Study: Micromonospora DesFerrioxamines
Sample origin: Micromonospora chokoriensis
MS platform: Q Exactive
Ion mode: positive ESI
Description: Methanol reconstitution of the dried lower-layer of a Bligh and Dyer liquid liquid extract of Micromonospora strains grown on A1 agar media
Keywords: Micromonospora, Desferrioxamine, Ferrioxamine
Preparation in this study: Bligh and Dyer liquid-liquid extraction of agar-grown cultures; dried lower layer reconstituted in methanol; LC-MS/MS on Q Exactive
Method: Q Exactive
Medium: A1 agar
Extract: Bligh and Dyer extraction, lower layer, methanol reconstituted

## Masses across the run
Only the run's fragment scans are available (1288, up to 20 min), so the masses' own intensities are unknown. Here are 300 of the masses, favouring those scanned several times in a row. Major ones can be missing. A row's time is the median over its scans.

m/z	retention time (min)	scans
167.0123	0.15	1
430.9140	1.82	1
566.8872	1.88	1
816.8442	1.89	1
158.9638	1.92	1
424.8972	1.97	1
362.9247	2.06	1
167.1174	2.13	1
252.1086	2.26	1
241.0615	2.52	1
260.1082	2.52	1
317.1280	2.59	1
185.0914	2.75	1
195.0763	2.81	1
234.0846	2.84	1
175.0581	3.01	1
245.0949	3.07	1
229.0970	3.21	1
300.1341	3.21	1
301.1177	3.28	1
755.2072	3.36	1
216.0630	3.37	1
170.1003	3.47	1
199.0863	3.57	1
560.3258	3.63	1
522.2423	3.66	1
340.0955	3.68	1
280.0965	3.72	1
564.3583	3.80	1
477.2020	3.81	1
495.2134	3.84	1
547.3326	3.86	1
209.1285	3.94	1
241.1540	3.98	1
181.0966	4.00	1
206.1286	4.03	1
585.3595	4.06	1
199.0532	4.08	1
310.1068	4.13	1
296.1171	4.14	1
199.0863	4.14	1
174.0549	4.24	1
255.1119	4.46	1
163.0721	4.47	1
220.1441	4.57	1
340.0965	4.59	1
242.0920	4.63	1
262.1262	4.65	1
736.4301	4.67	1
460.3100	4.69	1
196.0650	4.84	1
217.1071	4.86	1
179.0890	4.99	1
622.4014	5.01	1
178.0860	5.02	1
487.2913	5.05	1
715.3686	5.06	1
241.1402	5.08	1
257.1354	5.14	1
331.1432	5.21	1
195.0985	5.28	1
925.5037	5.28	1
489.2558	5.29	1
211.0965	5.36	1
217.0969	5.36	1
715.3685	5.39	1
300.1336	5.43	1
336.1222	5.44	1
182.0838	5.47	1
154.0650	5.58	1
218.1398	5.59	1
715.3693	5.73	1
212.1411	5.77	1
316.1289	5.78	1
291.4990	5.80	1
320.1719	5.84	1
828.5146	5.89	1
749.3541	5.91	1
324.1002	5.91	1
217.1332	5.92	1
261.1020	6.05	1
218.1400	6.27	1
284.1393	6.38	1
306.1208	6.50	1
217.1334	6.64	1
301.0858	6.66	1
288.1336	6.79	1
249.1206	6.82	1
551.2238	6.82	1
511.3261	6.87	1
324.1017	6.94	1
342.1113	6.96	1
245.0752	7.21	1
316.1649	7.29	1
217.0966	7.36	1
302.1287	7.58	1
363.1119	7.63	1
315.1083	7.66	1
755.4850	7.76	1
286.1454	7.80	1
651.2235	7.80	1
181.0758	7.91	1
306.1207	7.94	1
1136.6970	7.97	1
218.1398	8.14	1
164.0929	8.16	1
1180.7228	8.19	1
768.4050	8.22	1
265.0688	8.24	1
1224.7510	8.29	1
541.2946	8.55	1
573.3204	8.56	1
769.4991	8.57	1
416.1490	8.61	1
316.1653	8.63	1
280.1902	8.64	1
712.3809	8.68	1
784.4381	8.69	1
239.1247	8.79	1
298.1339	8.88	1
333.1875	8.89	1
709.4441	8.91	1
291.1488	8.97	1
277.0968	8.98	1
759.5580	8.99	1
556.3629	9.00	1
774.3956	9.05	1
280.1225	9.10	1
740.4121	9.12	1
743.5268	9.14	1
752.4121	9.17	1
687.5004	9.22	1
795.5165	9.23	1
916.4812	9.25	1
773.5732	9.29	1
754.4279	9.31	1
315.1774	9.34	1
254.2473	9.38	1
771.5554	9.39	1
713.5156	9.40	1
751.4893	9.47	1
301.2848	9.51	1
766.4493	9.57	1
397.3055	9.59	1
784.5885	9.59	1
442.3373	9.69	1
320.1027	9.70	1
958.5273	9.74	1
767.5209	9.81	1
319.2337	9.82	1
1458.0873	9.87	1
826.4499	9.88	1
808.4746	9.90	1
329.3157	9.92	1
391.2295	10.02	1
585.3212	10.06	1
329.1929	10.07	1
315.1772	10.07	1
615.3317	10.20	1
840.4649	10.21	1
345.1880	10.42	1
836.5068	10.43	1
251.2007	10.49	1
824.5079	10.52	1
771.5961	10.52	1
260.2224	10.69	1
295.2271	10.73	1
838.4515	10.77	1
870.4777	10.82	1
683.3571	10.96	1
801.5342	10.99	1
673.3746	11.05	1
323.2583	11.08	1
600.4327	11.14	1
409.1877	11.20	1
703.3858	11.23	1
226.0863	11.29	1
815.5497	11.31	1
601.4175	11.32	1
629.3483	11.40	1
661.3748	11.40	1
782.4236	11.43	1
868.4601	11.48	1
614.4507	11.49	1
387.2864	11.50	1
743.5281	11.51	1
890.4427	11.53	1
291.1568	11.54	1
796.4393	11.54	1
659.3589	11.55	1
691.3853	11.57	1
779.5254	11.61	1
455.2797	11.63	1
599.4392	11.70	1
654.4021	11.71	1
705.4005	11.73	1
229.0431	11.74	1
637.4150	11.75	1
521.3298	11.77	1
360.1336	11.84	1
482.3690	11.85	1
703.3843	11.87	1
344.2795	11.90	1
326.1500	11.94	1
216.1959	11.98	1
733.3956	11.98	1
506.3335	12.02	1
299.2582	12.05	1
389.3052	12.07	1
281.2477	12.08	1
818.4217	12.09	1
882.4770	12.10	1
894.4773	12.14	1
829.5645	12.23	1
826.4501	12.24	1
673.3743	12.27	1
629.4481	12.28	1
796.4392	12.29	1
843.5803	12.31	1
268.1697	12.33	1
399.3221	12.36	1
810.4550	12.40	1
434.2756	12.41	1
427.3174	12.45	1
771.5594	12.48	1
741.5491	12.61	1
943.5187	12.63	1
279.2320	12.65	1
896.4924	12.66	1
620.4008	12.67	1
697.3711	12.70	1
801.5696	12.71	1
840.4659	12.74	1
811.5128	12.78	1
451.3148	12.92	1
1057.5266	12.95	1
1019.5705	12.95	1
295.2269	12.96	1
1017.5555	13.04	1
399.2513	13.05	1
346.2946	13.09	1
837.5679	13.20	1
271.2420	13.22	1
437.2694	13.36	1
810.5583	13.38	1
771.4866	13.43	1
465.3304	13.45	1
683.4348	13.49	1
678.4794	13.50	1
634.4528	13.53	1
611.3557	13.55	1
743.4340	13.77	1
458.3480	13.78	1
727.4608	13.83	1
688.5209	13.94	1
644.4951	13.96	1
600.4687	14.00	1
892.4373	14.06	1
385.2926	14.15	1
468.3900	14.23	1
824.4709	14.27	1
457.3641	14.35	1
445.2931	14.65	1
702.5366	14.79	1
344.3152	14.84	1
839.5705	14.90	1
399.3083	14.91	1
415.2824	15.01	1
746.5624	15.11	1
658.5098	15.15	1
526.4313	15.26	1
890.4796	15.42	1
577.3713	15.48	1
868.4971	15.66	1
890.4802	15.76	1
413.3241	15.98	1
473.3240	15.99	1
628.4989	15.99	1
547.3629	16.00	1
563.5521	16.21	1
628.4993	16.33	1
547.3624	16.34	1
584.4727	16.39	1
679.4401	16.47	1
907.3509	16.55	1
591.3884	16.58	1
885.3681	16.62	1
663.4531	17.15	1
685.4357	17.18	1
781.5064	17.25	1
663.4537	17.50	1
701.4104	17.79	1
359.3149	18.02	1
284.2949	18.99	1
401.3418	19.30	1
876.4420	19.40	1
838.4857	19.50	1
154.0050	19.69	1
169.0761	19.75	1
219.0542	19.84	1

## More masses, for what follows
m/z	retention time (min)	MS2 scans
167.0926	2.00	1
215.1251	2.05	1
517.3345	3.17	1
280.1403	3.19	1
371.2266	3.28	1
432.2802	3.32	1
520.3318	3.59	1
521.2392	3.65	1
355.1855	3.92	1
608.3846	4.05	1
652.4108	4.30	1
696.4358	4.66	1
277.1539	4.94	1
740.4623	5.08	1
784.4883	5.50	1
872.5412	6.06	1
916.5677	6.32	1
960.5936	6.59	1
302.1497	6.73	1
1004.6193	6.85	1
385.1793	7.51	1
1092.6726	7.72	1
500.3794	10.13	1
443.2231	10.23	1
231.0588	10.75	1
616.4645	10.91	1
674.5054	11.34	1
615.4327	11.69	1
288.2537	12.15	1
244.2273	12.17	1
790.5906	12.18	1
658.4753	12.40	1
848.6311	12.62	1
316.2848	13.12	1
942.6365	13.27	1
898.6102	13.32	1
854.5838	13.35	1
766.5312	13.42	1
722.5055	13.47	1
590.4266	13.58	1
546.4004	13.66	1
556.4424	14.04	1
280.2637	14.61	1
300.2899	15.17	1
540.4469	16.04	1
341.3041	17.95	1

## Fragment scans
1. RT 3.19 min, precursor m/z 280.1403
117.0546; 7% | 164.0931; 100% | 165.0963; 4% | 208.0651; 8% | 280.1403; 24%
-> [M+H]+ of C12H17N5O3; best candidate, uncertain: N6-Ethyl-deoxyadenosine, CCNc1ncnc2c1ncn2C1CC(O)C(CO)O1. (p = 0.50).
Assigned peaks:
- 117.0546: C5H9O3+
- 164.0931: C7H10N5+
- 280.1403: C12H18N5O3+ (precursor)
Structure candidates for C12H17N5O3 [M+H]+, most likely first:
- N6-Ethyl-deoxyadenosine, CCNc1ncnc2c1ncn2C1CC(O)C(CO)O1: 50%
- something else: 50%

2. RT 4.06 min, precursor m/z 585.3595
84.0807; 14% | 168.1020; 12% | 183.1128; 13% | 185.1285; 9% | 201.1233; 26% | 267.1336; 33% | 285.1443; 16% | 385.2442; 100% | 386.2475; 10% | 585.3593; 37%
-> Putatively dehydroxynocardamine (C27H48N6O8, [M+H]+): O=C1CCC(=O)NCCCCCN(O)C(=O)CCC(=O)NCCCCCN(O)C(=O)CCC(=O)NCCCCCN1. Compound class: Phenylpropanoids and polyketides / Macrolactams.
Assigned peaks:
- 84.0807: C5H10N+
- 168.1020: C9H14NO2+
- 183.1128: C9H15N2O2+
- 185.1285: C9H17N2O2+
- 201.1233: C9H17N2O3+
- 267.1336: C13H19N2O4+
- 385.2442: C18H33N4O5+
- 585.3593: C27H49N6O8+ (precursor)

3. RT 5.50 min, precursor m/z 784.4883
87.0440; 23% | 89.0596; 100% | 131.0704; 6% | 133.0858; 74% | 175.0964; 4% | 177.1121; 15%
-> [M+NH4]+ of C34H70O18, probably HO-PEG17-OH, OCCOCCOCCOCCOCCOCCOCCOCCOCCOCCOCCOCCOCCOCCOCCOCCOCCO. (p = 0.87). Likely class: Organooxygen compounds.
Assigned peaks:
- 87.0440: C4H7O2+
- 89.0596: C4H9O2+ (*CCOCCO)
- 131.0704: C6H11O3+
- 133.0858: C6H13O3+ (*CCOCCOCCO)
- 175.0964: C8H15O4+
- 177.1121: C8H17O4+ (*CCOCCOCCOCCO)
Structure candidates for C34H70O18 [M+NH4]+, most likely first:
- HO-PEG17-OH, OCCOCCOCCOCCOCCOCCOCCOCCOCCOCCOCCOCCOCCOCCOCCOCCOCCO: 87%
- something else: 13%

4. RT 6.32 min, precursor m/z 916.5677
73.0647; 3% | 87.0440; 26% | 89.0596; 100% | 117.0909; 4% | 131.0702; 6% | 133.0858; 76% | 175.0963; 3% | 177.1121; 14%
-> [M+NH4]+ of C40H82O21, probably OCCOCCOCCOCCOCCOCCOCCOCCOCCOCCOCCOCCOCCOCCOCCOCCOCCOCCOCCOCCO. (p = 0.77). Likely class: Organooxygen compounds.
Assigned peaks:
- 87.0440: C4H7O2+
- 89.0596: C4H9O2+ (*CCOCCO)
- 131.0702: C6H11O3+
- 133.0858: C6H13O3+ (*CCOCCOCCO)
- 177.1121: C8H17O4+ (*CCOCCOCCOCCO)
Structure candidates for C40H82O21 [M+NH4]+, most likely first:
- OCCOCCOCCOCCOCCOCCOCCOCCOCCOCCOCCOCCOCCOCCOCCOCCOCCOCCOCCOCCO: 77%
- something else: 23%

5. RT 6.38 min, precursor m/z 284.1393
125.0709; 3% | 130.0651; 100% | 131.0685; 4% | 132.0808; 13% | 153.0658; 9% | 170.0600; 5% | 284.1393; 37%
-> cyclo(L-Trp-L-Pro), C16H17N3O2, [M+H]+, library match (level 2). SMILES O=C1NC(Cc2c[nH]c3ccccc23)C(=O)N2CCCC12. Compound class: Organic acids and derivatives > Carboxylic acids and derivatives.
Assigned peaks:
- 125.0709: C6H9N2O+
- 130.0651: C9H8N+ indolylmethyl (quinolinium)
- 132.0808: C9H10N+ (*Cc1c[nH]c2ccccc12)
- 153.0658: C7H9N2O2+ (*C1NC(=O)C2CCCN2C1=O)
- 170.0600: C11H8NO+
- 284.1393: C16H18N3O2+ (precursor)

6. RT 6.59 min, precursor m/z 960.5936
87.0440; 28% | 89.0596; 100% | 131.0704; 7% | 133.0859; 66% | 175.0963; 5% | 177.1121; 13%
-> [M+NH4]+ of C42H86O22, probably OCCOCCOCCOCCOCCOCCOCCOCCOCCOCCOCCOCCOCCOCCOCCOCCOCCOCCOCCOCCOCCO. (p = 0.77). Likely class: Organooxygen compounds.
Assigned peaks:
- 87.0440: C4H7O2+
- 89.0596: C4H9O2+ (*CCOCCO)
- 131.0704: C6H11O3+
- 133.0859: C6H13O3+ (*CCOCCOCCO)
- 175.0963: C8H15O4+
- 177.1121: C8H17O4+ (*CCOCCOCCOCCO)
Structure candidates for C42H86O22 [M+NH4]+, most likely first:
- OCCOCCOCCOCCOCCOCCOCCOCCOCCOCCOCCOCCOCCOCCOCCOCCOCCOCCOCCOCCOCCO: 77%
- something else: 23%

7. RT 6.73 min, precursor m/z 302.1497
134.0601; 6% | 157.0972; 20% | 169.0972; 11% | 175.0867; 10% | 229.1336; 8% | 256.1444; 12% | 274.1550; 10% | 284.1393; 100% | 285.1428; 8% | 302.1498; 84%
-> [M+H]+ of C16H19N3O3; a weak lead is CC(C)C1NC(=O)C2CC3(O)c4ccccc4NC3N2C1=O or something close to it. (p = 0.51).
Assigned peaks:
- 134.0601: C8H8NO+
- 157.0972: C7H13N2O2+
- 169.0972: C8H13N2O2+
- 175.0867: C10H11N2O+
- 229.1336: C14H17N2O+
- 256.1444: C15H18N3O+
- 274.1550: C15H20N3O2+
- 284.1393: C16H18N3O2+
- 302.1498: C16H20N3O3+ (precursor)
Structure candidates for C16H19N3O3 [M+H]+, most likely first:
- CC(C)C1NC(=O)C2CC3(O)c4ccccc4NC3N2C1=O: 46%
- something else: 54%

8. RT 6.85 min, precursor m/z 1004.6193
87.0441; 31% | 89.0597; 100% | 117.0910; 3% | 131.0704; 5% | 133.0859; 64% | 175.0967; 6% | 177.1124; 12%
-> [M+NH4]+ of C44H90O23, probably OCCOCCOCCOCCOCCOCCOCCOCCOCCOCCOCCOCCOCCOCCOCCOCCOCCOCCOCCOCCOCCOCCO. (p = 0.75). Likely class: Organooxygen compounds.
Assigned peaks:
- 87.0441: C4H7O2+
- 89.0597: C4H9O2+ (*CCOCCO)
- 131.0704: C6H11O3+
- 133.0859: C6H13O3+ (*CCOCCOCCO)
- 175.0967: C8H15O4+
- 177.1124: C8H17O4+ (*CCOCCOCCOCCO)
Structure candidates for C44H90O23 [M+NH4]+, most likely first:
- OCCOCCOCCOCCOCCOCCOCCOCCOCCOCCOCCOCCOCCOCCOCCOCCOCCOCCOCCOCCOCCOCCO: 75%
- something else: 25%

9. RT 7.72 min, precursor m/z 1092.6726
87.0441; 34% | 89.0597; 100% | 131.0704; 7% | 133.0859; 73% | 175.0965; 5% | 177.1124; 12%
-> [M+NH4]+ of C48H98O25, probably OCCOCCOCCOCCOCCOCCOCCOCCOCCOCCOCCOCCOCCOCCOCCOCCOCCOCCOCCOCCOCCOCCOCCOCCO. (p = 0.71).
Assigned peaks:
- 87.0441: C4H7O2+
- 89.0597: C4H9O2+ (*CCOCCO)
- 131.0704: C6H11O3+
- 133.0859: C6H13O3+ (*CCOCCOCCO)
- 175.0965: C8H15O4+
- 177.1124: C8H17O4+ (*CCOCCOCCOCCO)
Structure candidates for C48H98O25 [M+NH4]+, most likely first:
- OCCOCCOCCOCCOCCOCCOCCOCCOCCOCCOCCOCCOCCOCCOCCOCCOCCOCCOCCOCCOCCOCCOCCOCCO: 71%
- something else: 29%

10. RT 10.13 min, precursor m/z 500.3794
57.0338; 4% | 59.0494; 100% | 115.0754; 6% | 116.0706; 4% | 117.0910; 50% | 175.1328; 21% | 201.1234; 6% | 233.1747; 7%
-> [M+NH4]+ of C24H50O9, probably PPG (8), CC(O)COC(C)COC(C)COC(C)COC(C)COC(C)COC(C)COC(C)CO. (p = 0.72). Likely class: Organooxygen compounds.
Assigned peaks:
- 57.0338: C3H5O+
- 59.0494: C3H7O+
- 115.0754: C6H11O2+
- 117.0910: C6H13O2+
- 175.1328: C9H19O3+
- 233.1747: C12H25O4+
Structure candidates for C24H50O9 [M+NH4]+, most likely first:
- PPG (8), CC(O)COC(C)COC(C)COC(C)COC(C)COC(C)COC(C)COC(C)CO: 72%
- CC(O)COC(C)COC(C)COC(C)COCC(C)OCC(C)OCC(C)OCC(C)O: 6%
- something else: 22%

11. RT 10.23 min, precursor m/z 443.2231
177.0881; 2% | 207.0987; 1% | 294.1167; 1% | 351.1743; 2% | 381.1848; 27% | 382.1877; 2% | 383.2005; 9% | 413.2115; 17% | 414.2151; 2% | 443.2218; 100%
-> [M+Na]+ of C16H32N6O7; a weak lead is COCOCN(COC)c1nc(N(COC)COC)nc(N(COC)COC)n1 or something close to it. (p = 0.51).
Assigned peaks:
- 294.1167: C10H17N5NaO4+
- 351.1743: C13H24N6NaO4+
- 381.1848: C14H26N6NaO5+
- 383.2005: C14H28N6NaO5+
- 413.2115: C15H30N6NaO6+
- 443.2218: C16H32N6NaO7+ (precursor)
Structure candidates for C16H32N6O7 [M+Na]+, most likely first:
- COCOCN(COC)c1nc(N(COC)COC)nc(N(COC)COC)n1: 27%
- COCN(COC)c1nc(N(COC)COC)nc(N(COC)COCCO)n1 (in silico): 12%
- something else: 61%

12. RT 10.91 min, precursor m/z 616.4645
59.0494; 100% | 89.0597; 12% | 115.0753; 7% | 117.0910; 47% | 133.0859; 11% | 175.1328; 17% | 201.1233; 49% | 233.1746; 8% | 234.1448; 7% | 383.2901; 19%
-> [M+NH4]+ of C30H62O11, probably PPG (10), CC(O)COC(C)COC(C)COC(C)COC(C)COC(C)COC(C)COC(C)COC(C)COC(C)CO. (p = 0.81).
Assigned peaks:
- 59.0494: C3H7O+
- 89.0597: C4H9O2+ (*COC(C)CO)
- 115.0753: C6H11O2+
- 117.0910: C6H13O2+
- 133.0859: C6H13O3+
- 175.1328: C9H19O3+
- 233.1746: C12H25O4+
Structure candidates for C30H62O11 [M+NH4]+, most likely first:
- PPG (10), CC(O)COC(C)COC(C)COC(C)COC(C)COC(C)COC(C)COC(C)COC(C)COC(C)CO: 81%
- something else: 19%

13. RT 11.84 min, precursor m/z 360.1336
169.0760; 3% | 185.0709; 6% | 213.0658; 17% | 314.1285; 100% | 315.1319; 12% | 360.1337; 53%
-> [M+H]+ of C21H17N3O3; best candidate, uncertain: O=C(NC(Cc1ccccc1)C(=O)O)c1nccc2c1[nH]c1ccccc12. (p = 0.63).
Assigned peaks:
- 185.0709: C11H9N2O+
- 213.0658: C12H9N2O2+
- 314.1285: C20H16N3O+
- 360.1337: C21H18N3O3+ (precursor)
Structure candidates for C21H17N3O3 [M+H]+, most likely first:
- O=C(NC(Cc1ccccc1)C(=O)O)c1nccc2c1[nH]c1ccccc12: 63%
- O=C(NC(Cc1ccccc1)C(=O)O)c1cc2c(cn1)[nH]c1ccccc12: 4%
- something else: 33%

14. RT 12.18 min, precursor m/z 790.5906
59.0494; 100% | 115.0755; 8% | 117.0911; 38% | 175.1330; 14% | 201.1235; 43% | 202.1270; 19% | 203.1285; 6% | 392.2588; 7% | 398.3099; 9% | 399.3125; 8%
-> [M+NH4]+ of C39H80O14, probably CC(O)COC(C)COC(C)COC(C)COC(C)COC(C)COC(C)COC(C)COC(C)COC(C)COC(C)COC(C)COC(C)CO. (p = 0.72). Likely class: Organooxygen compounds.
Assigned peaks:
- 59.0494: C3H7O+
- 115.0755: C6H11O2+
- 117.0911: C6H13O2+
- 175.1330: C9H19O3+
- 392.2588: C26H34NO2+
Structure candidates for C39H80O14 [M+NH4]+, most likely first:
- CC(O)COC(C)COC(C)COC(C)COC(C)COC(C)COC(C)COC(C)COC(C)COC(C)COC(C)COC(C)COC(C)CO: 72%
- something else: 28%

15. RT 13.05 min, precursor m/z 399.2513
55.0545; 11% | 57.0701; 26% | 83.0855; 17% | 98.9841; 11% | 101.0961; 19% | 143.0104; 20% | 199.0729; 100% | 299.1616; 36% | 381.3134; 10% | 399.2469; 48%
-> C18H39O7P, seen as [M+H]+; assigned to Tri(butoxyethyl)phosphate, CCCCOCCOP(=O)(OCCOCCCC)OCCOCCCC. (p = 0.94). Likely class: Organic phosphoric acids and derivatives.
Assigned peaks:
- 55.0545: C4H7+
- 57.0701: C4H9+ (*CCCC)
- 83.0855: C6H11+
- 98.9841: H4O4P+
- 101.0961: C6H13O+ (*CCOCCCC)
- 143.0104: C2H8O5P+
- 199.0729: C6H16O5P+
- 299.1616: C12H28O6P+ (*OP(=O)(OCCOCCCC)OCCOCCCC)
- 399.2469: C18H40O7P+ (precursor)
Structure candidates for C18H39O7P [M+H]+, most likely first:
- Tri(butoxyethyl)phosphate, CCCCOCCOP(=O)(OCCOCCCC)OCCOCCCC: 94%
- something else: 6%

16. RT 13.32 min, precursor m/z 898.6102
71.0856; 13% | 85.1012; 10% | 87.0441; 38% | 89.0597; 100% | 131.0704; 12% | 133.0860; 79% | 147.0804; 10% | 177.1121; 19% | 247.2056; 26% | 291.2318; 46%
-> [M+NH4]+ of C45H84O16; a weak lead is CCCCCCCCCc1ccc(OCCOCCOCCOCCOCCOCCOCCOCCOCCOCCOCCOCCOCCOCCOCCO)cc1 or something close to it. (p = 0.52).
Assigned peaks:
- 71.0856: C5H11+
- 85.1012: C6H13+
- 87.0441: C4H7O2+
- 89.0597: C4H9O2+
- 131.0704: C6H11O3+
- 133.0860: C6H13O3+
- 147.0804: C10H11O+
- 177.1121: C8H17O4+
- 247.2056: C17H27O+
- 291.2318: C19H31O2+
Structure candidates for C45H84O16 [M+NH4]+, most likely first:
- CCCCCCCCCc1ccc(OCCOCCOCCOCCOCCOCCOCCOCCOCCOCCOCCOCCOCCOCCOCCO)cc1: 39%
- CCC(C)CCC(CC)c1ccc(OCCOCCOCCOCCOCCOCCOCCOCCOCCOCCOCCOCCOCCOCCOCCO)cc1: 4%
- something else: 57%

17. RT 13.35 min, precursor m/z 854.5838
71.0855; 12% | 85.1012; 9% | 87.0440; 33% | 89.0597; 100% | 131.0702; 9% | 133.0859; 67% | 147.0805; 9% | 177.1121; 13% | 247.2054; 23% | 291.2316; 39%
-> [M+NH4]+ of C43H80O15; a weak lead is CCCCCCCCCc1ccc(OCCOCCOCCOCCOCCOCCOCCOCCOCCOCCOCCOCCOCCOCCO)cc1 or something close to it. (p = 0.52). Likely class: Phenol ethers.
Assigned peaks:
- 71.0855: C5H11+
- 85.1012: C6H13+
- 87.0440: C4H7O2+
- 89.0597: C4H9O2+
- 131.0702: C6H11O3+
- 133.0859: C6H13O3+
- 147.0805: C10H11O+
- 177.1121: C8H17O4+
- 247.2054: C17H27O+
- 291.2316: C19H31O2+
Structure candidates for C43H80O15 [M+NH4]+, most likely first:
- CCCCCCCCCc1ccc(OCCOCCOCCOCCOCCOCCOCCOCCOCCOCCOCCOCCOCCOCCO)cc1: 33%
- CCC(C)CCC(CC)c1ccc(OCCOCCOCCOCCOCCOCCOCCOCCOCCOCCOCCOCCOCCOCCO)cc1: 6%
- CCCCCCC(C)(C)c1ccc(OCCOCCOCCOCCOCCOCCOCCOCCOCCOCCOCCOCCOCCOCCO)cc1: 4%
- something else: 57%

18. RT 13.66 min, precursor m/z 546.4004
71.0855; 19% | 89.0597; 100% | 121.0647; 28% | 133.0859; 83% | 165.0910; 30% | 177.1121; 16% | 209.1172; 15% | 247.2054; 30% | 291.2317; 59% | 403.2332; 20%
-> [M+NH4]+ of C29H52O8; a weak lead is CCCCCCCCCc1ccc(OCCOCCOCCOCCOCCOCCOCCO)cc1 or something close to it. (p = 0.52). Likely class: Benzene and substituted derivatives.
Assigned peaks:
- 71.0855: C5H11+
- 121.0647: C8H9O+
- 165.0910: C10H13O2+
- 209.1172: C12H17O3+
- 247.2054: C17H27O+
- 291.2317: C19H31O2+
- 403.2332: C20H35O8+
Structure candidates for C29H52O8 [M+NH4]+, most likely first:
- CCCCCCCCCc1ccc(OCCOCCOCCOCCOCCOCCOCCO)cc1: 22%
- CCCCCCC(C)(C)c1ccc(OCCOCCOCCOCCOCCOCCOCCO)cc1: 18%
- something else: 60%

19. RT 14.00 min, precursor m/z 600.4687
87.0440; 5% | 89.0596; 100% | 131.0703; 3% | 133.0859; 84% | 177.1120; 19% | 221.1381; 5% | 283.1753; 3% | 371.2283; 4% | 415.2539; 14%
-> Likely Polidocanol, CCCCCCCCCCCCOCCOCCOCCOCCOCCOCCOCCOCCOCCO or a close isomer (C30H62O10, [M+NH4]+). (p = 0.86). Likely class: Organooxygen compounds.
Assigned peaks:
- 87.0440: C4H7O2+
- 89.0596: C4H9O2+
- 133.0859: C6H13O3+
- 177.1120: C8H17O4+
- 221.1381: C10H21O5+
- 415.2539: C18H39O10+

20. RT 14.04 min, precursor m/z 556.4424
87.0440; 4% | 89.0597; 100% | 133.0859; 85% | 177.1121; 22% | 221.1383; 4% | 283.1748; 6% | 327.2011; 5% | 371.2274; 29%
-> Likely Octaethylene glycol monododecyl ether, CCCCCCCCCCCCOCCOCCOCCOCCOCCOCCOCCOCCO or a close isomer (C28H58O9, [M+NH4]+). (p = 0.74). Likely class: Organooxygen compounds.
Assigned peaks:
- 89.0597: C4H9O2+
- 133.0859: C6H13O3+
- 177.1121: C8H17O4+
- 283.1748: C12H27O7+
- 327.2011: C14H31O8+
- 371.2274: C16H35O9+

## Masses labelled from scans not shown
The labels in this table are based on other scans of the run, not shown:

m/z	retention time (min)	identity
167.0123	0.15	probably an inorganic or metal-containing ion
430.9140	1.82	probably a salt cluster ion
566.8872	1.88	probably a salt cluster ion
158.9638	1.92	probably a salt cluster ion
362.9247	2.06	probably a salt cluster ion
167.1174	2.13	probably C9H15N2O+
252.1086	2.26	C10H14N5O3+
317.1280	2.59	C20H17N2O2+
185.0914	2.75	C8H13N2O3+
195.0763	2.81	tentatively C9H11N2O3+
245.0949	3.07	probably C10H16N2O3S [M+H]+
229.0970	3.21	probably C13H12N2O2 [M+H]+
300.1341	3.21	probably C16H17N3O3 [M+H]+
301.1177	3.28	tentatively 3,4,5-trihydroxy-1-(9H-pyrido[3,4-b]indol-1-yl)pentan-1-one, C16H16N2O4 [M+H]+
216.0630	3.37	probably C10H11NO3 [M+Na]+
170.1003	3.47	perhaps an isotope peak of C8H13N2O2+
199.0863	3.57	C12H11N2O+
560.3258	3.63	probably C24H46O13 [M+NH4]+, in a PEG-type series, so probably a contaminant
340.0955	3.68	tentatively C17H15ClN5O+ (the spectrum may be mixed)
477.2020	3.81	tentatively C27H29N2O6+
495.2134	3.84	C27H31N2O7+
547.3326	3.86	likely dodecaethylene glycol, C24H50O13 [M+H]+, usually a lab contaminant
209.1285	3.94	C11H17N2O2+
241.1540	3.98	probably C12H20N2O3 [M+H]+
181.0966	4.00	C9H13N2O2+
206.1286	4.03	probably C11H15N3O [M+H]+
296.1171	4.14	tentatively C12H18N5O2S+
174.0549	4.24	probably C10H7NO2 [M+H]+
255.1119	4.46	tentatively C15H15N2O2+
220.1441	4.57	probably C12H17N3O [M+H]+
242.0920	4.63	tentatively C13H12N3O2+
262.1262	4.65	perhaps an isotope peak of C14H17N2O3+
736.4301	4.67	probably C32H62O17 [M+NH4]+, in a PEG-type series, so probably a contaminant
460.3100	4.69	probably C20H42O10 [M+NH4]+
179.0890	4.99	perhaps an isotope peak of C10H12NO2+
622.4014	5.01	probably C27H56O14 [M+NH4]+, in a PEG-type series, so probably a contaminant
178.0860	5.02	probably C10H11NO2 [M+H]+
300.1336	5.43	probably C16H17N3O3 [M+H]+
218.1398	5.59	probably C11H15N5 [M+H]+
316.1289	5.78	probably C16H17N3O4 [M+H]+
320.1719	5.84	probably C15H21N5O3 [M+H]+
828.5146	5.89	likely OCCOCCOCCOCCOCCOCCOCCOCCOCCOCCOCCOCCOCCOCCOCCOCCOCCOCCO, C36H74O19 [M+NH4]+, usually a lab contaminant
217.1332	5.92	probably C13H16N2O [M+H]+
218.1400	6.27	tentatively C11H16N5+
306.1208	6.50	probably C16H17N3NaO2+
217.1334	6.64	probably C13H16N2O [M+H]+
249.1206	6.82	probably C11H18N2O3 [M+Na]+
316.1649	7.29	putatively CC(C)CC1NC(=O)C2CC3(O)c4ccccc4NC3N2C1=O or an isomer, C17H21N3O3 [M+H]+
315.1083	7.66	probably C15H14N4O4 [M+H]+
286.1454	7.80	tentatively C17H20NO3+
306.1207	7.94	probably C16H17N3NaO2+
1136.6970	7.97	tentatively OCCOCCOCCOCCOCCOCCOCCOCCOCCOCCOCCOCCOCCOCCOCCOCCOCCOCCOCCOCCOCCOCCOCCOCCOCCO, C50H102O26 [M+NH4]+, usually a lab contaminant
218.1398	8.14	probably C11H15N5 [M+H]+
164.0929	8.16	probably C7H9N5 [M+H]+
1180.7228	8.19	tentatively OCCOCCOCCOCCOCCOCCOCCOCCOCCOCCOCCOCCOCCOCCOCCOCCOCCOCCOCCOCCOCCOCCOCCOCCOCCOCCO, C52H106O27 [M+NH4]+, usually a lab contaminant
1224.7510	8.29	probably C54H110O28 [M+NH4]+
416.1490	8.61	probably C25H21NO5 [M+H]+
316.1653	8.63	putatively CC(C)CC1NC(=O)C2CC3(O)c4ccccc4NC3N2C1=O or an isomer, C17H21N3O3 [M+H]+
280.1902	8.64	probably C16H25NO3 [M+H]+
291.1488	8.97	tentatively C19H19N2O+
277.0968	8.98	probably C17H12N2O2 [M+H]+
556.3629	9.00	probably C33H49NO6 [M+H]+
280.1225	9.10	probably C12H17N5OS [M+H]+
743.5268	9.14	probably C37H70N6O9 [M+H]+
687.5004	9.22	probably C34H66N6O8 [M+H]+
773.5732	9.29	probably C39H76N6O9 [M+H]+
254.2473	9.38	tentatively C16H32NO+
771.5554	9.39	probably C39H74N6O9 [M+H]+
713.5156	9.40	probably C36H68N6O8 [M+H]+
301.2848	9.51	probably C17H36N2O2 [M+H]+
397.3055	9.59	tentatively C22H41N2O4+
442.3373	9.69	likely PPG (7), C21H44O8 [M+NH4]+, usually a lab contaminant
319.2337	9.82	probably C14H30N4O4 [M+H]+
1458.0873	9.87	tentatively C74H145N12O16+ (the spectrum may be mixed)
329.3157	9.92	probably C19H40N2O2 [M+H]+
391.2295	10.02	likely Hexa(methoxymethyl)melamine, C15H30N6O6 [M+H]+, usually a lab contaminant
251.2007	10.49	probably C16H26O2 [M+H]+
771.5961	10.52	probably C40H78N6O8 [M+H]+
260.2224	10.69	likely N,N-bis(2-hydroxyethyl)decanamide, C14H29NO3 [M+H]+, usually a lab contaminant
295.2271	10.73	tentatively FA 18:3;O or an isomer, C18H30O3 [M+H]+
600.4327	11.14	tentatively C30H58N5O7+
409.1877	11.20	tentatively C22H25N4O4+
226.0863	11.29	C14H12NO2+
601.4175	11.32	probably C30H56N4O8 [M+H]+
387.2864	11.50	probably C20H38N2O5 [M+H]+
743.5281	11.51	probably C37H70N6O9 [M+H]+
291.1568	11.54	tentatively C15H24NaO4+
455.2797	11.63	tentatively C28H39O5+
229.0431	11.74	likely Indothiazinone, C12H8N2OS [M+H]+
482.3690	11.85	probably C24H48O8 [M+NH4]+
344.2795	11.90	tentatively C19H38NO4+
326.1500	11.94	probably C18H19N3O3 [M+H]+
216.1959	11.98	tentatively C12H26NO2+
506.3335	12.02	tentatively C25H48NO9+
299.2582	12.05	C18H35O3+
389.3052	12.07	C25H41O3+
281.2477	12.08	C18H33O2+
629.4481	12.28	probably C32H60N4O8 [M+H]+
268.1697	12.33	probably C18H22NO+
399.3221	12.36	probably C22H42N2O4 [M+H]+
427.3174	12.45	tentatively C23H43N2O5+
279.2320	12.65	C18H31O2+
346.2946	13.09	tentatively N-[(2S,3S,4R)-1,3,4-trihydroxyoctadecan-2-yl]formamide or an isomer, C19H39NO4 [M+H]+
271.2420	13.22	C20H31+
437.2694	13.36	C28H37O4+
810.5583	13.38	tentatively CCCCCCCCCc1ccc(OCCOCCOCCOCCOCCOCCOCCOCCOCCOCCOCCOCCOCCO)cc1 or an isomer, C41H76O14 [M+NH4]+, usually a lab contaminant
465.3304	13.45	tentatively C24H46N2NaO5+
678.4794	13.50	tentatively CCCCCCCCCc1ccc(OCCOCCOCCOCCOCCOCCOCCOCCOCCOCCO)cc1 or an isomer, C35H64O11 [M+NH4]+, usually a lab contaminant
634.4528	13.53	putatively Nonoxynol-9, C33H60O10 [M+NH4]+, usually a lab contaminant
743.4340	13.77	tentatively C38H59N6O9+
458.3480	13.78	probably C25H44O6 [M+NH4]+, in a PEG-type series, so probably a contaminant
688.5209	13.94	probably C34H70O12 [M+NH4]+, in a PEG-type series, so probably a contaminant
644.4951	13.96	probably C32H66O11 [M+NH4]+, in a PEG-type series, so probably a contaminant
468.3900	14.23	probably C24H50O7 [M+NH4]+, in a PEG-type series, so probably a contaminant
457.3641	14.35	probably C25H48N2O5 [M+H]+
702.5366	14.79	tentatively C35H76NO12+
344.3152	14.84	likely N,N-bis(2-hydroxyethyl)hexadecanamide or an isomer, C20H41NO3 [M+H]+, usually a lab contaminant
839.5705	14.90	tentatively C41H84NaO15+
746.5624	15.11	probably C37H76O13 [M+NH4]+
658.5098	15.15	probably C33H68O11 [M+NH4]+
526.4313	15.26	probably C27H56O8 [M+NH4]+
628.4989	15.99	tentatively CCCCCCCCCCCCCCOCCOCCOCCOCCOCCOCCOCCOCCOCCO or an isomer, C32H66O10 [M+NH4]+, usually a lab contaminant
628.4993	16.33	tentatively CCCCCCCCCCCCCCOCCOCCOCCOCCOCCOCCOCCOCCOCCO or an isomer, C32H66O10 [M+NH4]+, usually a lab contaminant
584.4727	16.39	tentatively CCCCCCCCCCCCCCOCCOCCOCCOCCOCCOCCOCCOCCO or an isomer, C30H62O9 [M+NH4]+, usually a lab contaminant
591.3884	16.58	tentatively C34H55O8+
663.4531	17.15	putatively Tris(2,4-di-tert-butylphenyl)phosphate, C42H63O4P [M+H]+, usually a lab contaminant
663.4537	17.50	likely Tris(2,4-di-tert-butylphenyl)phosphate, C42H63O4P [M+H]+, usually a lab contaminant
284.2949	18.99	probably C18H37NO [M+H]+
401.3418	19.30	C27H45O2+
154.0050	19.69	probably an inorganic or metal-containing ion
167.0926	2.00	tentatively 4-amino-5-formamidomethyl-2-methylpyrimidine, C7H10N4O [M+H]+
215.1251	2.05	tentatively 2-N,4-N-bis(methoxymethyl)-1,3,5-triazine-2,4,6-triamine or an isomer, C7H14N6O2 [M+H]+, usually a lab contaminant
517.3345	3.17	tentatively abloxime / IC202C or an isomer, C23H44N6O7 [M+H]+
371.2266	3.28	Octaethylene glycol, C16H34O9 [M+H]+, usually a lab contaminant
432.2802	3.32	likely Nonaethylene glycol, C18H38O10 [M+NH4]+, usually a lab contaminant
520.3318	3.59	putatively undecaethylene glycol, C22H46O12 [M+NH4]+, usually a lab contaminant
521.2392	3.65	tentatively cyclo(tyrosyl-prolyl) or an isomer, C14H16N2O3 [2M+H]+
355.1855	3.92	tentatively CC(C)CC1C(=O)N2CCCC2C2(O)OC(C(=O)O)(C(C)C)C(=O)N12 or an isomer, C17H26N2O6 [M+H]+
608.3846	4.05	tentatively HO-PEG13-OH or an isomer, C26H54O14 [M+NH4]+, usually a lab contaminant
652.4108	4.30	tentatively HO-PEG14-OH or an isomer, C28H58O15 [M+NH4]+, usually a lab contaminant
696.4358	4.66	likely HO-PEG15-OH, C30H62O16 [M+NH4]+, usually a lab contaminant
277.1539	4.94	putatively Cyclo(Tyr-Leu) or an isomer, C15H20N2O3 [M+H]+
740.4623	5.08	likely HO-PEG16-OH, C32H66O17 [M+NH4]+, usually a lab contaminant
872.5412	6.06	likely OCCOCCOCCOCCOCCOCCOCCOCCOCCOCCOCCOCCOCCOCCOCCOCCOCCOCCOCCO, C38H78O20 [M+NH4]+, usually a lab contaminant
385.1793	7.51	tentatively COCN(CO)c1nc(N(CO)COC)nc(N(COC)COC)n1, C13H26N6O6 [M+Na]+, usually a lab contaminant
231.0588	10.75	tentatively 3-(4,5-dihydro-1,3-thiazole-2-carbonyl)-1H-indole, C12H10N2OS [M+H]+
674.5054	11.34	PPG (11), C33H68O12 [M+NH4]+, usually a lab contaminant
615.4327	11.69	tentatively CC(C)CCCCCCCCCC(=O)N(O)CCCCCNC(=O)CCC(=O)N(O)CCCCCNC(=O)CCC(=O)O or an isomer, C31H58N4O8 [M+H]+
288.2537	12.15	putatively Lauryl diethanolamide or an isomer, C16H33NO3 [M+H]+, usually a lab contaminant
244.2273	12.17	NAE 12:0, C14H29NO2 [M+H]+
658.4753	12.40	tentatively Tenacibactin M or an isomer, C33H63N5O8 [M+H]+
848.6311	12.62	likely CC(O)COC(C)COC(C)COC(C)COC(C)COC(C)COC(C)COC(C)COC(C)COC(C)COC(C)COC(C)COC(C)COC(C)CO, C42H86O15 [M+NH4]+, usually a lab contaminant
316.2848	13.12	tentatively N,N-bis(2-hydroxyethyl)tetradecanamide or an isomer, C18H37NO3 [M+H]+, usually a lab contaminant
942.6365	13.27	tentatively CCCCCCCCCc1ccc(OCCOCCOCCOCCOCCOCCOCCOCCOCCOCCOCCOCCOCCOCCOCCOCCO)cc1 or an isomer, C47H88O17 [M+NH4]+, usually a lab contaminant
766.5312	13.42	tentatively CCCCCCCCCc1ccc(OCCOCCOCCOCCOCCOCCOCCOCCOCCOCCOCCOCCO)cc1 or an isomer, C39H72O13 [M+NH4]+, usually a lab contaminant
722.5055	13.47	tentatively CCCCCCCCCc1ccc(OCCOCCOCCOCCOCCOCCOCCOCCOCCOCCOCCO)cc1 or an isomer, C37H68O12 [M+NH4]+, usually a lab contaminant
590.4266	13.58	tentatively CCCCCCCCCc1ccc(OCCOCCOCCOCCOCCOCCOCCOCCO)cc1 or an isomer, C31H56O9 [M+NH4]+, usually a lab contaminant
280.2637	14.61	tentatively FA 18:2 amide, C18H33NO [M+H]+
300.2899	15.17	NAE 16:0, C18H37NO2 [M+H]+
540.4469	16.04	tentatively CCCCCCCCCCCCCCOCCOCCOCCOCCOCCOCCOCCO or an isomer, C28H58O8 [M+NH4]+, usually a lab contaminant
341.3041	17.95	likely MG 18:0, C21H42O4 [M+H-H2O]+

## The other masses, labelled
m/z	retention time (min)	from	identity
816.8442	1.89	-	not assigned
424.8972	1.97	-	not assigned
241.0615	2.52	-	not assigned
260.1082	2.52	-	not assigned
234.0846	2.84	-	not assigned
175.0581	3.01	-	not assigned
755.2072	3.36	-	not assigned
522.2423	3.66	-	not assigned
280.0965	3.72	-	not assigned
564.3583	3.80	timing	probably [M+NH4]+ of the molecule that gives 547.3326 (likely dodecaethylene glycol), usually a lab contaminant
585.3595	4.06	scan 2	putatively dehydroxynocardamine, C27H48N6O8 [M+H]+
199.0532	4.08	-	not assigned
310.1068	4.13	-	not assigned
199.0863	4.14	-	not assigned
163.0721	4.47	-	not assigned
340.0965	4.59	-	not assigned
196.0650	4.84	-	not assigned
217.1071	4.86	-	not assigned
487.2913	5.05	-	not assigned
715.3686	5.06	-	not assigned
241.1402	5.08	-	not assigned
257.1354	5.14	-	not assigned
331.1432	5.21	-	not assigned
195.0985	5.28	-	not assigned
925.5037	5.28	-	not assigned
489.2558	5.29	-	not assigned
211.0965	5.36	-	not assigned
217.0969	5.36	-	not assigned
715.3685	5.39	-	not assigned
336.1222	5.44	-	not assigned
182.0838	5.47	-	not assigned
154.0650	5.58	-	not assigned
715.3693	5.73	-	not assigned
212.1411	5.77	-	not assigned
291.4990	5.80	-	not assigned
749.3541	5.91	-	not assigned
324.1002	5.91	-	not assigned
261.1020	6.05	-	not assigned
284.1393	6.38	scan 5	putatively cyclo(L-Trp-L-Pro), C16H17N3O2 [M+H]+
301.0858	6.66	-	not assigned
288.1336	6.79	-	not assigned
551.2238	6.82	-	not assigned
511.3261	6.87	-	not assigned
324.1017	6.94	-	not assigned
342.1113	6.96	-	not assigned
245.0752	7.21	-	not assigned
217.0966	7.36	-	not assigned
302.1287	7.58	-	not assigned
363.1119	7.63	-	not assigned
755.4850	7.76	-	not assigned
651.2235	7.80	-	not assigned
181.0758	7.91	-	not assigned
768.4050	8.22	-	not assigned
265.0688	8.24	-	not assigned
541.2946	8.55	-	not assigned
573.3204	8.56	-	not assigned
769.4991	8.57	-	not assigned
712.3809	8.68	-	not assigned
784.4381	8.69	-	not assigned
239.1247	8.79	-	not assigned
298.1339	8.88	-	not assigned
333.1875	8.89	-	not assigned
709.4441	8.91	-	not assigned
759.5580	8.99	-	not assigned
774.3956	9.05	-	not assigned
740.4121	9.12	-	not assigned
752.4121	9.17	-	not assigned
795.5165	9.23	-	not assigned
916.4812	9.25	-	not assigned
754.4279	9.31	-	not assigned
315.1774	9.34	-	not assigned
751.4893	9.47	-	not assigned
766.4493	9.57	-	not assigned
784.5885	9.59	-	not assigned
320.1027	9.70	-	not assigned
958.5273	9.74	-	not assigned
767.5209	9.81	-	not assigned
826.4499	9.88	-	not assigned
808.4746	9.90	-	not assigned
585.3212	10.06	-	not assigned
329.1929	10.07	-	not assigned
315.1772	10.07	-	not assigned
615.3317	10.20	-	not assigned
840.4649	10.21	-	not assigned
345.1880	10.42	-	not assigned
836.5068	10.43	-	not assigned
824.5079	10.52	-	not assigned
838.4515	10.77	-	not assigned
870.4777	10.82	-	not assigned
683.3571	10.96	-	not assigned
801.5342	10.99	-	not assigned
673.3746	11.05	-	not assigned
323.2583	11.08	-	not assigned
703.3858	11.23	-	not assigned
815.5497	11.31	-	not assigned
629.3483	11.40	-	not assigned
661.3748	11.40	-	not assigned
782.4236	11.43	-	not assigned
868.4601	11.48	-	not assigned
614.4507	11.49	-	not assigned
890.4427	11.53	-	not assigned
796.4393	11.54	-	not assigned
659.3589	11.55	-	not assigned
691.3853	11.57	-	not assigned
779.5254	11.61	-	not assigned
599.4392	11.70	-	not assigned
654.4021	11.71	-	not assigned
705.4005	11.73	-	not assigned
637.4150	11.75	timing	probably [M+Na]+ of the molecule that gives 615.4327 (C31H58N4O8)
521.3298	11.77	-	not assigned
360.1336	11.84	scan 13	tentatively O=C(NC(Cc1ccccc1)C(=O)O)c1nccc2c1[nH]c1ccccc12, C21H17N3O3 [M+H]+
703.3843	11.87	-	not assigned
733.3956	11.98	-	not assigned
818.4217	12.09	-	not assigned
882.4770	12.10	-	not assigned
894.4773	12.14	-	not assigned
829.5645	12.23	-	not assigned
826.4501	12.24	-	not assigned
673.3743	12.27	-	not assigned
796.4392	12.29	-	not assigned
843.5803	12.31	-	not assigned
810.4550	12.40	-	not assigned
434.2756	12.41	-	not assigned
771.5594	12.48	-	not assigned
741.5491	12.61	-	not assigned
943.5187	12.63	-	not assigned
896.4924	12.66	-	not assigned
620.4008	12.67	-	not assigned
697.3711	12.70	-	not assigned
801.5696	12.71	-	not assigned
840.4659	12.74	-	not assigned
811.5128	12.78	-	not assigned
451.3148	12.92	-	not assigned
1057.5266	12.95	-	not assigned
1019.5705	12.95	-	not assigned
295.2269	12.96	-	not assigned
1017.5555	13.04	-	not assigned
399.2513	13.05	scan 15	Tri(butoxyethyl)phosphate, C18H39O7P [M+H]+, usually a lab contaminant
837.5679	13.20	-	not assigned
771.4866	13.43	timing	probably [M+Na]+ of the molecule that gives 766.5312 (C39H72O13), usually a lab contaminant
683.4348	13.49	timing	probably [M+Na]+ of the molecule that gives 678.4794 (C35H64O11), usually a lab contaminant
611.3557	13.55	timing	probably [M+K]+ of the molecule that gives 590.4266 (tentatively CCCCCCCCCc1ccc(OCCOCCOCCOCCOCCOCCOCCOCCO)cc1 or an isomer), usually a lab contaminant
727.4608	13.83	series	probably a PEG-type polymer or detergent, one of a series 44.026 Da apart in neutral mass
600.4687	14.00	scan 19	likely Polidocanol or an isomer, C30H62O10 [M+NH4]+, usually a lab contaminant
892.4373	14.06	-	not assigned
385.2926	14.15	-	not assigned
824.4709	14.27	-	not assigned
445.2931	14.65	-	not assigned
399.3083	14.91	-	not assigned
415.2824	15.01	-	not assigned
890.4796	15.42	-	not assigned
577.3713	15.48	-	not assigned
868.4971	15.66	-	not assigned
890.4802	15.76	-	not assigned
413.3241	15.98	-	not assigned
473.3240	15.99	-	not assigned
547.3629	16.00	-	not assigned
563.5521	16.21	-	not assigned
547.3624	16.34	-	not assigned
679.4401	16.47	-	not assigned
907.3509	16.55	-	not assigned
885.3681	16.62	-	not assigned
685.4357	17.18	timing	probably [M+Na]+ of the molecule that gives 663.4531 (putatively Tris(2,4-di-tert-butylphenyl)phosphate), usually a lab contaminant
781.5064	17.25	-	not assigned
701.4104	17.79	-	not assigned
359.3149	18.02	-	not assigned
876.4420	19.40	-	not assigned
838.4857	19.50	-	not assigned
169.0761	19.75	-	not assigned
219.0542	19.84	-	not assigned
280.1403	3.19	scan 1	tentatively N6-Ethyl-deoxyadenosine, C12H17N5O3 [M+H]+
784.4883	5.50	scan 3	likely HO-PEG17-OH, C34H70O18 [M+NH4]+, usually a lab contaminant
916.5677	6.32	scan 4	likely OCCOCCOCCOCCOCCOCCOCCOCCOCCOCCOCCOCCOCCOCCOCCOCCOCCOCCOCCOCCO, C40H82O21 [M+NH4]+, usually a lab contaminant
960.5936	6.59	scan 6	likely OCCOCCOCCOCCOCCOCCOCCOCCOCCOCCOCCOCCOCCOCCOCCOCCOCCOCCOCCOCCOCCO, C42H86O22 [M+NH4]+, usually a lab contaminant
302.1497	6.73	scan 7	tentatively CC(C)C1NC(=O)C2CC3(O)c4ccccc4NC3N2C1=O or an isomer, C16H19N3O3 [M+H]+
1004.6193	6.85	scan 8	likely OCCOCCOCCOCCOCCOCCOCCOCCOCCOCCOCCOCCOCCOCCOCCOCCOCCOCCOCCOCCOCCOCCO, C44H90O23 [M+NH4]+, usually a lab contaminant
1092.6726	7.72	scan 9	likely OCCOCCOCCOCCOCCOCCOCCOCCOCCOCCOCCOCCOCCOCCOCCOCCOCCOCCOCCOCCOCCOCCOCCOCCO, C48H98O25 [M+NH4]+, usually a lab contaminant
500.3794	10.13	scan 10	likely PPG (8), C24H50O9 [M+NH4]+, usually a lab contaminant
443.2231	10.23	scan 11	tentatively COCOCN(COC)c1nc(N(COC)COC)nc(N(COC)COC)n1 or an isomer, C16H32N6O7 [M+Na]+, usually a lab contaminant
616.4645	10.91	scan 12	likely PPG (10), C30H62O11 [M+NH4]+, usually a lab contaminant
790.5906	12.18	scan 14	likely CC(O)COC(C)COC(C)COC(C)COC(C)COC(C)COC(C)COC(C)COC(C)COC(C)COC(C)COC(C)COC(C)CO, C39H80O14 [M+NH4]+, usually a lab contaminant
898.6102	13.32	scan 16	tentatively CCCCCCCCCc1ccc(OCCOCCOCCOCCOCCOCCOCCOCCOCCOCCOCCOCCOCCOCCOCCO)cc1 or an isomer, C45H84O16 [M+NH4]+, usually a lab contaminant
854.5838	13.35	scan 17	tentatively CCCCCCCCCc1ccc(OCCOCCOCCOCCOCCOCCOCCOCCOCCOCCOCCOCCOCCOCCO)cc1 or an isomer, C43H80O15 [M+NH4]+, usually a lab contaminant
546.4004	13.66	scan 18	tentatively CCCCCCCCCc1ccc(OCCOCCOCCOCCOCCOCCOCCO)cc1 or an isomer, C29H52O8 [M+NH4]+, usually a lab contaminant
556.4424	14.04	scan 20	likely Octaethylene glycol monododecyl ether or an isomer, C28H58O9 [M+NH4]+, usually a lab contaminant

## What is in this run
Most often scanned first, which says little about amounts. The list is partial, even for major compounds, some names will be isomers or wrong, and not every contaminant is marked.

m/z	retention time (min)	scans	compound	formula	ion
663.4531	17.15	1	putatively Tris(2,4-di-tert-butylphenyl)phosphate, usually a lab contaminant	C42H63O4P	[M+H]+
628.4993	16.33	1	tentatively CCCCCCCCCCCCCCOCCOCCOCCOCCOCCOCCOCCOCCOCCO or an isomer, usually a lab contaminant	C32H66O10	[M+NH4]+
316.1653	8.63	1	putatively CC(C)CC1NC(=O)C2CC3(O)c4ccccc4NC3N2C1=O or an isomer	C17H21N3O3	[M+H]+
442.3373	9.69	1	likely PPG (7), usually a lab contaminant	C21H44O8	[M+NH4]+
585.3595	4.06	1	putatively dehydroxynocardamine	C27H48N6O8	[M+H]+
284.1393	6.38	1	putatively cyclo(L-Trp-L-Pro)	C16H17N3O2	[M+H]+
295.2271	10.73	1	tentatively FA 18:3;O or an isomer	C18H30O3	[M+H]+
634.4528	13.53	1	putatively Nonoxynol-9, usually a lab contaminant	C33H60O10	[M+NH4]+
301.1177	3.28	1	tentatively 3,4,5-trihydroxy-1-(9H-pyrido[3,4-b]indol-1-yl)pentan-1-one	C16H16N2O4	[M+H]+
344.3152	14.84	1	likely N,N-bis(2-hydroxyethyl)hexadecanamide or an isomer, usually a lab contaminant	C20H41NO3	[M+H]+
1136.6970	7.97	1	tentatively OCCOCCOCCOCCOCCOCCOCCOCCOCCOCCOCCOCCOCCOCCOCCOCCOCCOCCOCCOCCOCCOCCOCCOCCOCCO, usually a lab contaminant	C50H102O26	[M+NH4]+
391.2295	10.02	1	likely Hexa(methoxymethyl)melamine, usually a lab contaminant	C15H30N6O6	[M+H]+
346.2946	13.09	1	tentatively N-[(2S,3S,4R)-1,3,4-trihydroxyoctadecan-2-yl]formamide or an isomer	C19H39NO4	[M+H]+
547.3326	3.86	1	likely dodecaethylene glycol, usually a lab contaminant	C24H50O13	[M+H]+
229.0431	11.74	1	likely Indothiazinone	C12H8N2OS	[M+H]+
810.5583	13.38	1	tentatively CCCCCCCCCc1ccc(OCCOCCOCCOCCOCCOCCOCCOCCOCCOCCOCCOCCOCCO)cc1 or an isomer, usually a lab contaminant	C41H76O14	[M+NH4]+
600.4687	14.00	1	likely Polidocanol or an isomer, usually a lab contaminant	C30H62O10	[M+NH4]+
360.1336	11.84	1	tentatively O=C(NC(Cc1ccccc1)C(=O)O)c1nccc2c1[nH]c1ccccc12	C21H17N3O3	[M+H]+
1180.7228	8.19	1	tentatively OCCOCCOCCOCCOCCOCCOCCOCCOCCOCCOCCOCCOCCOCCOCCOCCOCCOCCOCCOCCOCCOCCOCCOCCOCCOCCO, usually a lab contaminant	C52H106O27	[M+NH4]+
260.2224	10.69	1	likely N,N-bis(2-hydroxyethyl)decanamide, usually a lab contaminant	C14H29NO3	[M+H]+
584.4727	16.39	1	tentatively CCCCCCCCCCCCCCOCCOCCOCCOCCOCCOCCOCCOCCO or an isomer, usually a lab contaminant	C30H62O9	[M+NH4]+
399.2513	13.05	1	Tri(butoxyethyl)phosphate, usually a lab contaminant	C18H39O7P	[M+H]+
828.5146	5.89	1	likely OCCOCCOCCOCCOCCOCCOCCOCCOCCOCCOCCOCCOCCOCCOCCOCCOCCOCCO, usually a lab contaminant	C36H74O19	[M+NH4]+
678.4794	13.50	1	tentatively CCCCCCCCCc1ccc(OCCOCCOCCOCCOCCOCCOCCOCCOCCOCCO)cc1 or an isomer, usually a lab contaminant	C35H64O11	[M+NH4]+
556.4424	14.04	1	likely Octaethylene glycol monododecyl ether or an isomer, usually a lab contaminant	C28H58O9	[M+NH4]+
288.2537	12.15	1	putatively Lauryl diethanolamide or an isomer, usually a lab contaminant	C16H33NO3	[M+H]+
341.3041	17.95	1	likely MG 18:0	C21H42O4	[M+H-H2O]+
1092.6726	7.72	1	likely OCCOCCOCCOCCOCCOCCOCCOCCOCCOCCOCCOCCOCCOCCOCCOCCOCCOCCOCCOCCOCCOCCOCCOCCO, usually a lab contaminant	C48H98O25	[M+NH4]+
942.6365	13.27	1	tentatively CCCCCCCCCc1ccc(OCCOCCOCCOCCOCCOCCOCCOCCOCCOCCOCCOCCOCCOCCOCCOCCO)cc1 or an isomer, usually a lab contaminant	C47H88O17	[M+NH4]+
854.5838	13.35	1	tentatively CCCCCCCCCc1ccc(OCCOCCOCCOCCOCCOCCOCCOCCOCCOCCOCCOCCOCCOCCO)cc1 or an isomer, usually a lab contaminant	C43H80O15	[M+NH4]+
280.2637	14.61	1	tentatively FA 18:2 amide	C18H33NO	[M+H]+
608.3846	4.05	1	tentatively HO-PEG13-OH or an isomer, usually a lab contaminant	C26H54O14	[M+NH4]+
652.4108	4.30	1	tentatively HO-PEG14-OH or an isomer, usually a lab contaminant	C28H58O15	[M+NH4]+
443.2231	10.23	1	tentatively COCOCN(COC)c1nc(N(COC)COC)nc(N(COC)COC)n1 or an isomer, usually a lab contaminant	C16H32N6O7	[M+Na]+
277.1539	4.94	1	putatively Cyclo(Tyr-Leu) or an isomer	C15H20N2O3	[M+H]+
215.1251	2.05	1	tentatively 2-N,4-N-bis(methoxymethyl)-1,3,5-triazine-2,4,6-triamine or an isomer, usually a lab contaminant	C7H14N6O2	[M+H]+
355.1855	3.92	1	tentatively CC(C)CC1C(=O)N2CCCC2C2(O)OC(C(=O)O)(C(C)C)C(=O)N12 or an isomer	C17H26N2O6	[M+H]+
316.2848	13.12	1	tentatively N,N-bis(2-hydroxyethyl)tetradecanamide or an isomer, usually a lab contaminant	C18H37NO3	[M+H]+
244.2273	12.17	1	NAE 12:0	C14H29NO2	[M+H]+
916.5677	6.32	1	likely OCCOCCOCCOCCOCCOCCOCCOCCOCCOCCOCCOCCOCCOCCOCCOCCOCCOCCOCCOCCO, usually a lab contaminant	C40H82O21	[M+NH4]+
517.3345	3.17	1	tentatively abloxime / IC202C or an isomer	C23H44N6O7	[M+H]+
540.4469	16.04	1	tentatively CCCCCCCCCCCCCCOCCOCCOCCOCCOCCOCCOCCO or an isomer, usually a lab contaminant	C28H58O8	[M+NH4]+
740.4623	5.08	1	likely HO-PEG16-OH, usually a lab contaminant	C32H66O17	[M+NH4]+
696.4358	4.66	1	likely HO-PEG15-OH, usually a lab contaminant	C30H62O16	[M+NH4]+
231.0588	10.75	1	tentatively 3-(4,5-dihydro-1,3-thiazole-2-carbonyl)-1H-indole	C12H10N2OS	[M+H]+
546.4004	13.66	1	tentatively CCCCCCCCCc1ccc(OCCOCCOCCOCCOCCOCCOCCO)cc1 or an isomer, usually a lab contaminant	C29H52O8	[M+NH4]+
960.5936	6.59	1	likely OCCOCCOCCOCCOCCOCCOCCOCCOCCOCCOCCOCCOCCOCCOCCOCCOCCOCCOCCOCCOCCO, usually a lab contaminant	C42H86O22	[M+NH4]+
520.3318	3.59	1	putatively undecaethylene glycol, usually a lab contaminant	C22H46O12	[M+NH4]+
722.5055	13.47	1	tentatively CCCCCCCCCc1ccc(OCCOCCOCCOCCOCCOCCOCCOCCOCCOCCOCCO)cc1 or an isomer, usually a lab contaminant	C37H68O12	[M+NH4]+
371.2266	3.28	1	Octaethylene glycol, usually a lab contaminant	C16H34O9	[M+H]+
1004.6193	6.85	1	likely OCCOCCOCCOCCOCCOCCOCCOCCOCCOCCOCCOCCOCCOCCOCCOCCOCCOCCOCCOCCOCCOCCO, usually a lab contaminant	C44H90O23	[M+NH4]+
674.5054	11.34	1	PPG (11), usually a lab contaminant	C33H68O12	[M+NH4]+
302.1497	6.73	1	tentatively CC(C)C1NC(=O)C2CC3(O)c4ccccc4NC3N2C1=O or an isomer	C16H19N3O3	[M+H]+
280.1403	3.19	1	tentatively N6-Ethyl-deoxyadenosine	C12H17N5O3	[M+H]+
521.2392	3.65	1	tentatively cyclo(tyrosyl-prolyl) or an isomer	C14H16N2O3	[2M+H]+
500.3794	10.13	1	likely PPG (8), usually a lab contaminant	C24H50O9	[M+NH4]+
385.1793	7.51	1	tentatively COCN(CO)c1nc(N(CO)COC)nc(N(COC)COC)n1, usually a lab contaminant	C13H26N6O6	[M+Na]+
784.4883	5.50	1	likely HO-PEG17-OH, usually a lab contaminant	C34H70O18	[M+NH4]+
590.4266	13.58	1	tentatively CCCCCCCCCc1ccc(OCCOCCOCCOCCOCCOCCOCCOCCO)cc1 or an isomer, usually a lab contaminant	C31H56O9	[M+NH4]+
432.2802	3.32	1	likely Nonaethylene glycol, usually a lab contaminant	C18H38O10	[M+NH4]+
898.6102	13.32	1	tentatively CCCCCCCCCc1ccc(OCCOCCOCCOCCOCCOCCOCCOCCOCCOCCOCCOCCOCCOCCOCCO)cc1 or an isomer, usually a lab contaminant	C45H84O16	[M+NH4]+
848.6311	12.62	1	likely CC(O)COC(C)COC(C)COC(C)COC(C)COC(C)COC(C)COC(C)COC(C)COC(C)COC(C)COC(C)COC(C)COC(C)CO, usually a lab contaminant	C42H86O15	[M+NH4]+
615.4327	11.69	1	tentatively CC(C)CCCCCCCCCC(=O)N(O)CCCCCNC(=O)CCC(=O)N(O)CCCCCNC(=O)CCC(=O)O or an isomer	C31H58N4O8	[M+H]+
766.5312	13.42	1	tentatively CCCCCCCCCc1ccc(OCCOCCOCCOCCOCCOCCOCCOCCOCCOCCOCCOCCO)cc1 or an isomer, usually a lab contaminant	C39H72O13	[M+NH4]+
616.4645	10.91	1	likely PPG (10), usually a lab contaminant	C30H62O11	[M+NH4]+
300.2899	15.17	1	NAE 16:0	C18H37NO2	[M+H]+
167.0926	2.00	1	tentatively 4-amino-5-formamidomethyl-2-methylpyrimidine	C7H10N4O	[M+H]+
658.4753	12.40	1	tentatively Tenacibactin M or an isomer	C33H63N5O8	[M+H]+
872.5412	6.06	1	likely OCCOCCOCCOCCOCCOCCOCCOCCOCCOCCOCCOCCOCCOCCOCCOCCOCCOCCOCCO, usually a lab contaminant	C38H78O20	[M+NH4]+
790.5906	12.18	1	likely CC(O)COC(C)COC(C)COC(C)COC(C)COC(C)COC(C)COC(C)COC(C)COC(C)COC(C)COC(C)COC(C)CO, usually a lab contaminant	C39H80O14	[M+NH4]+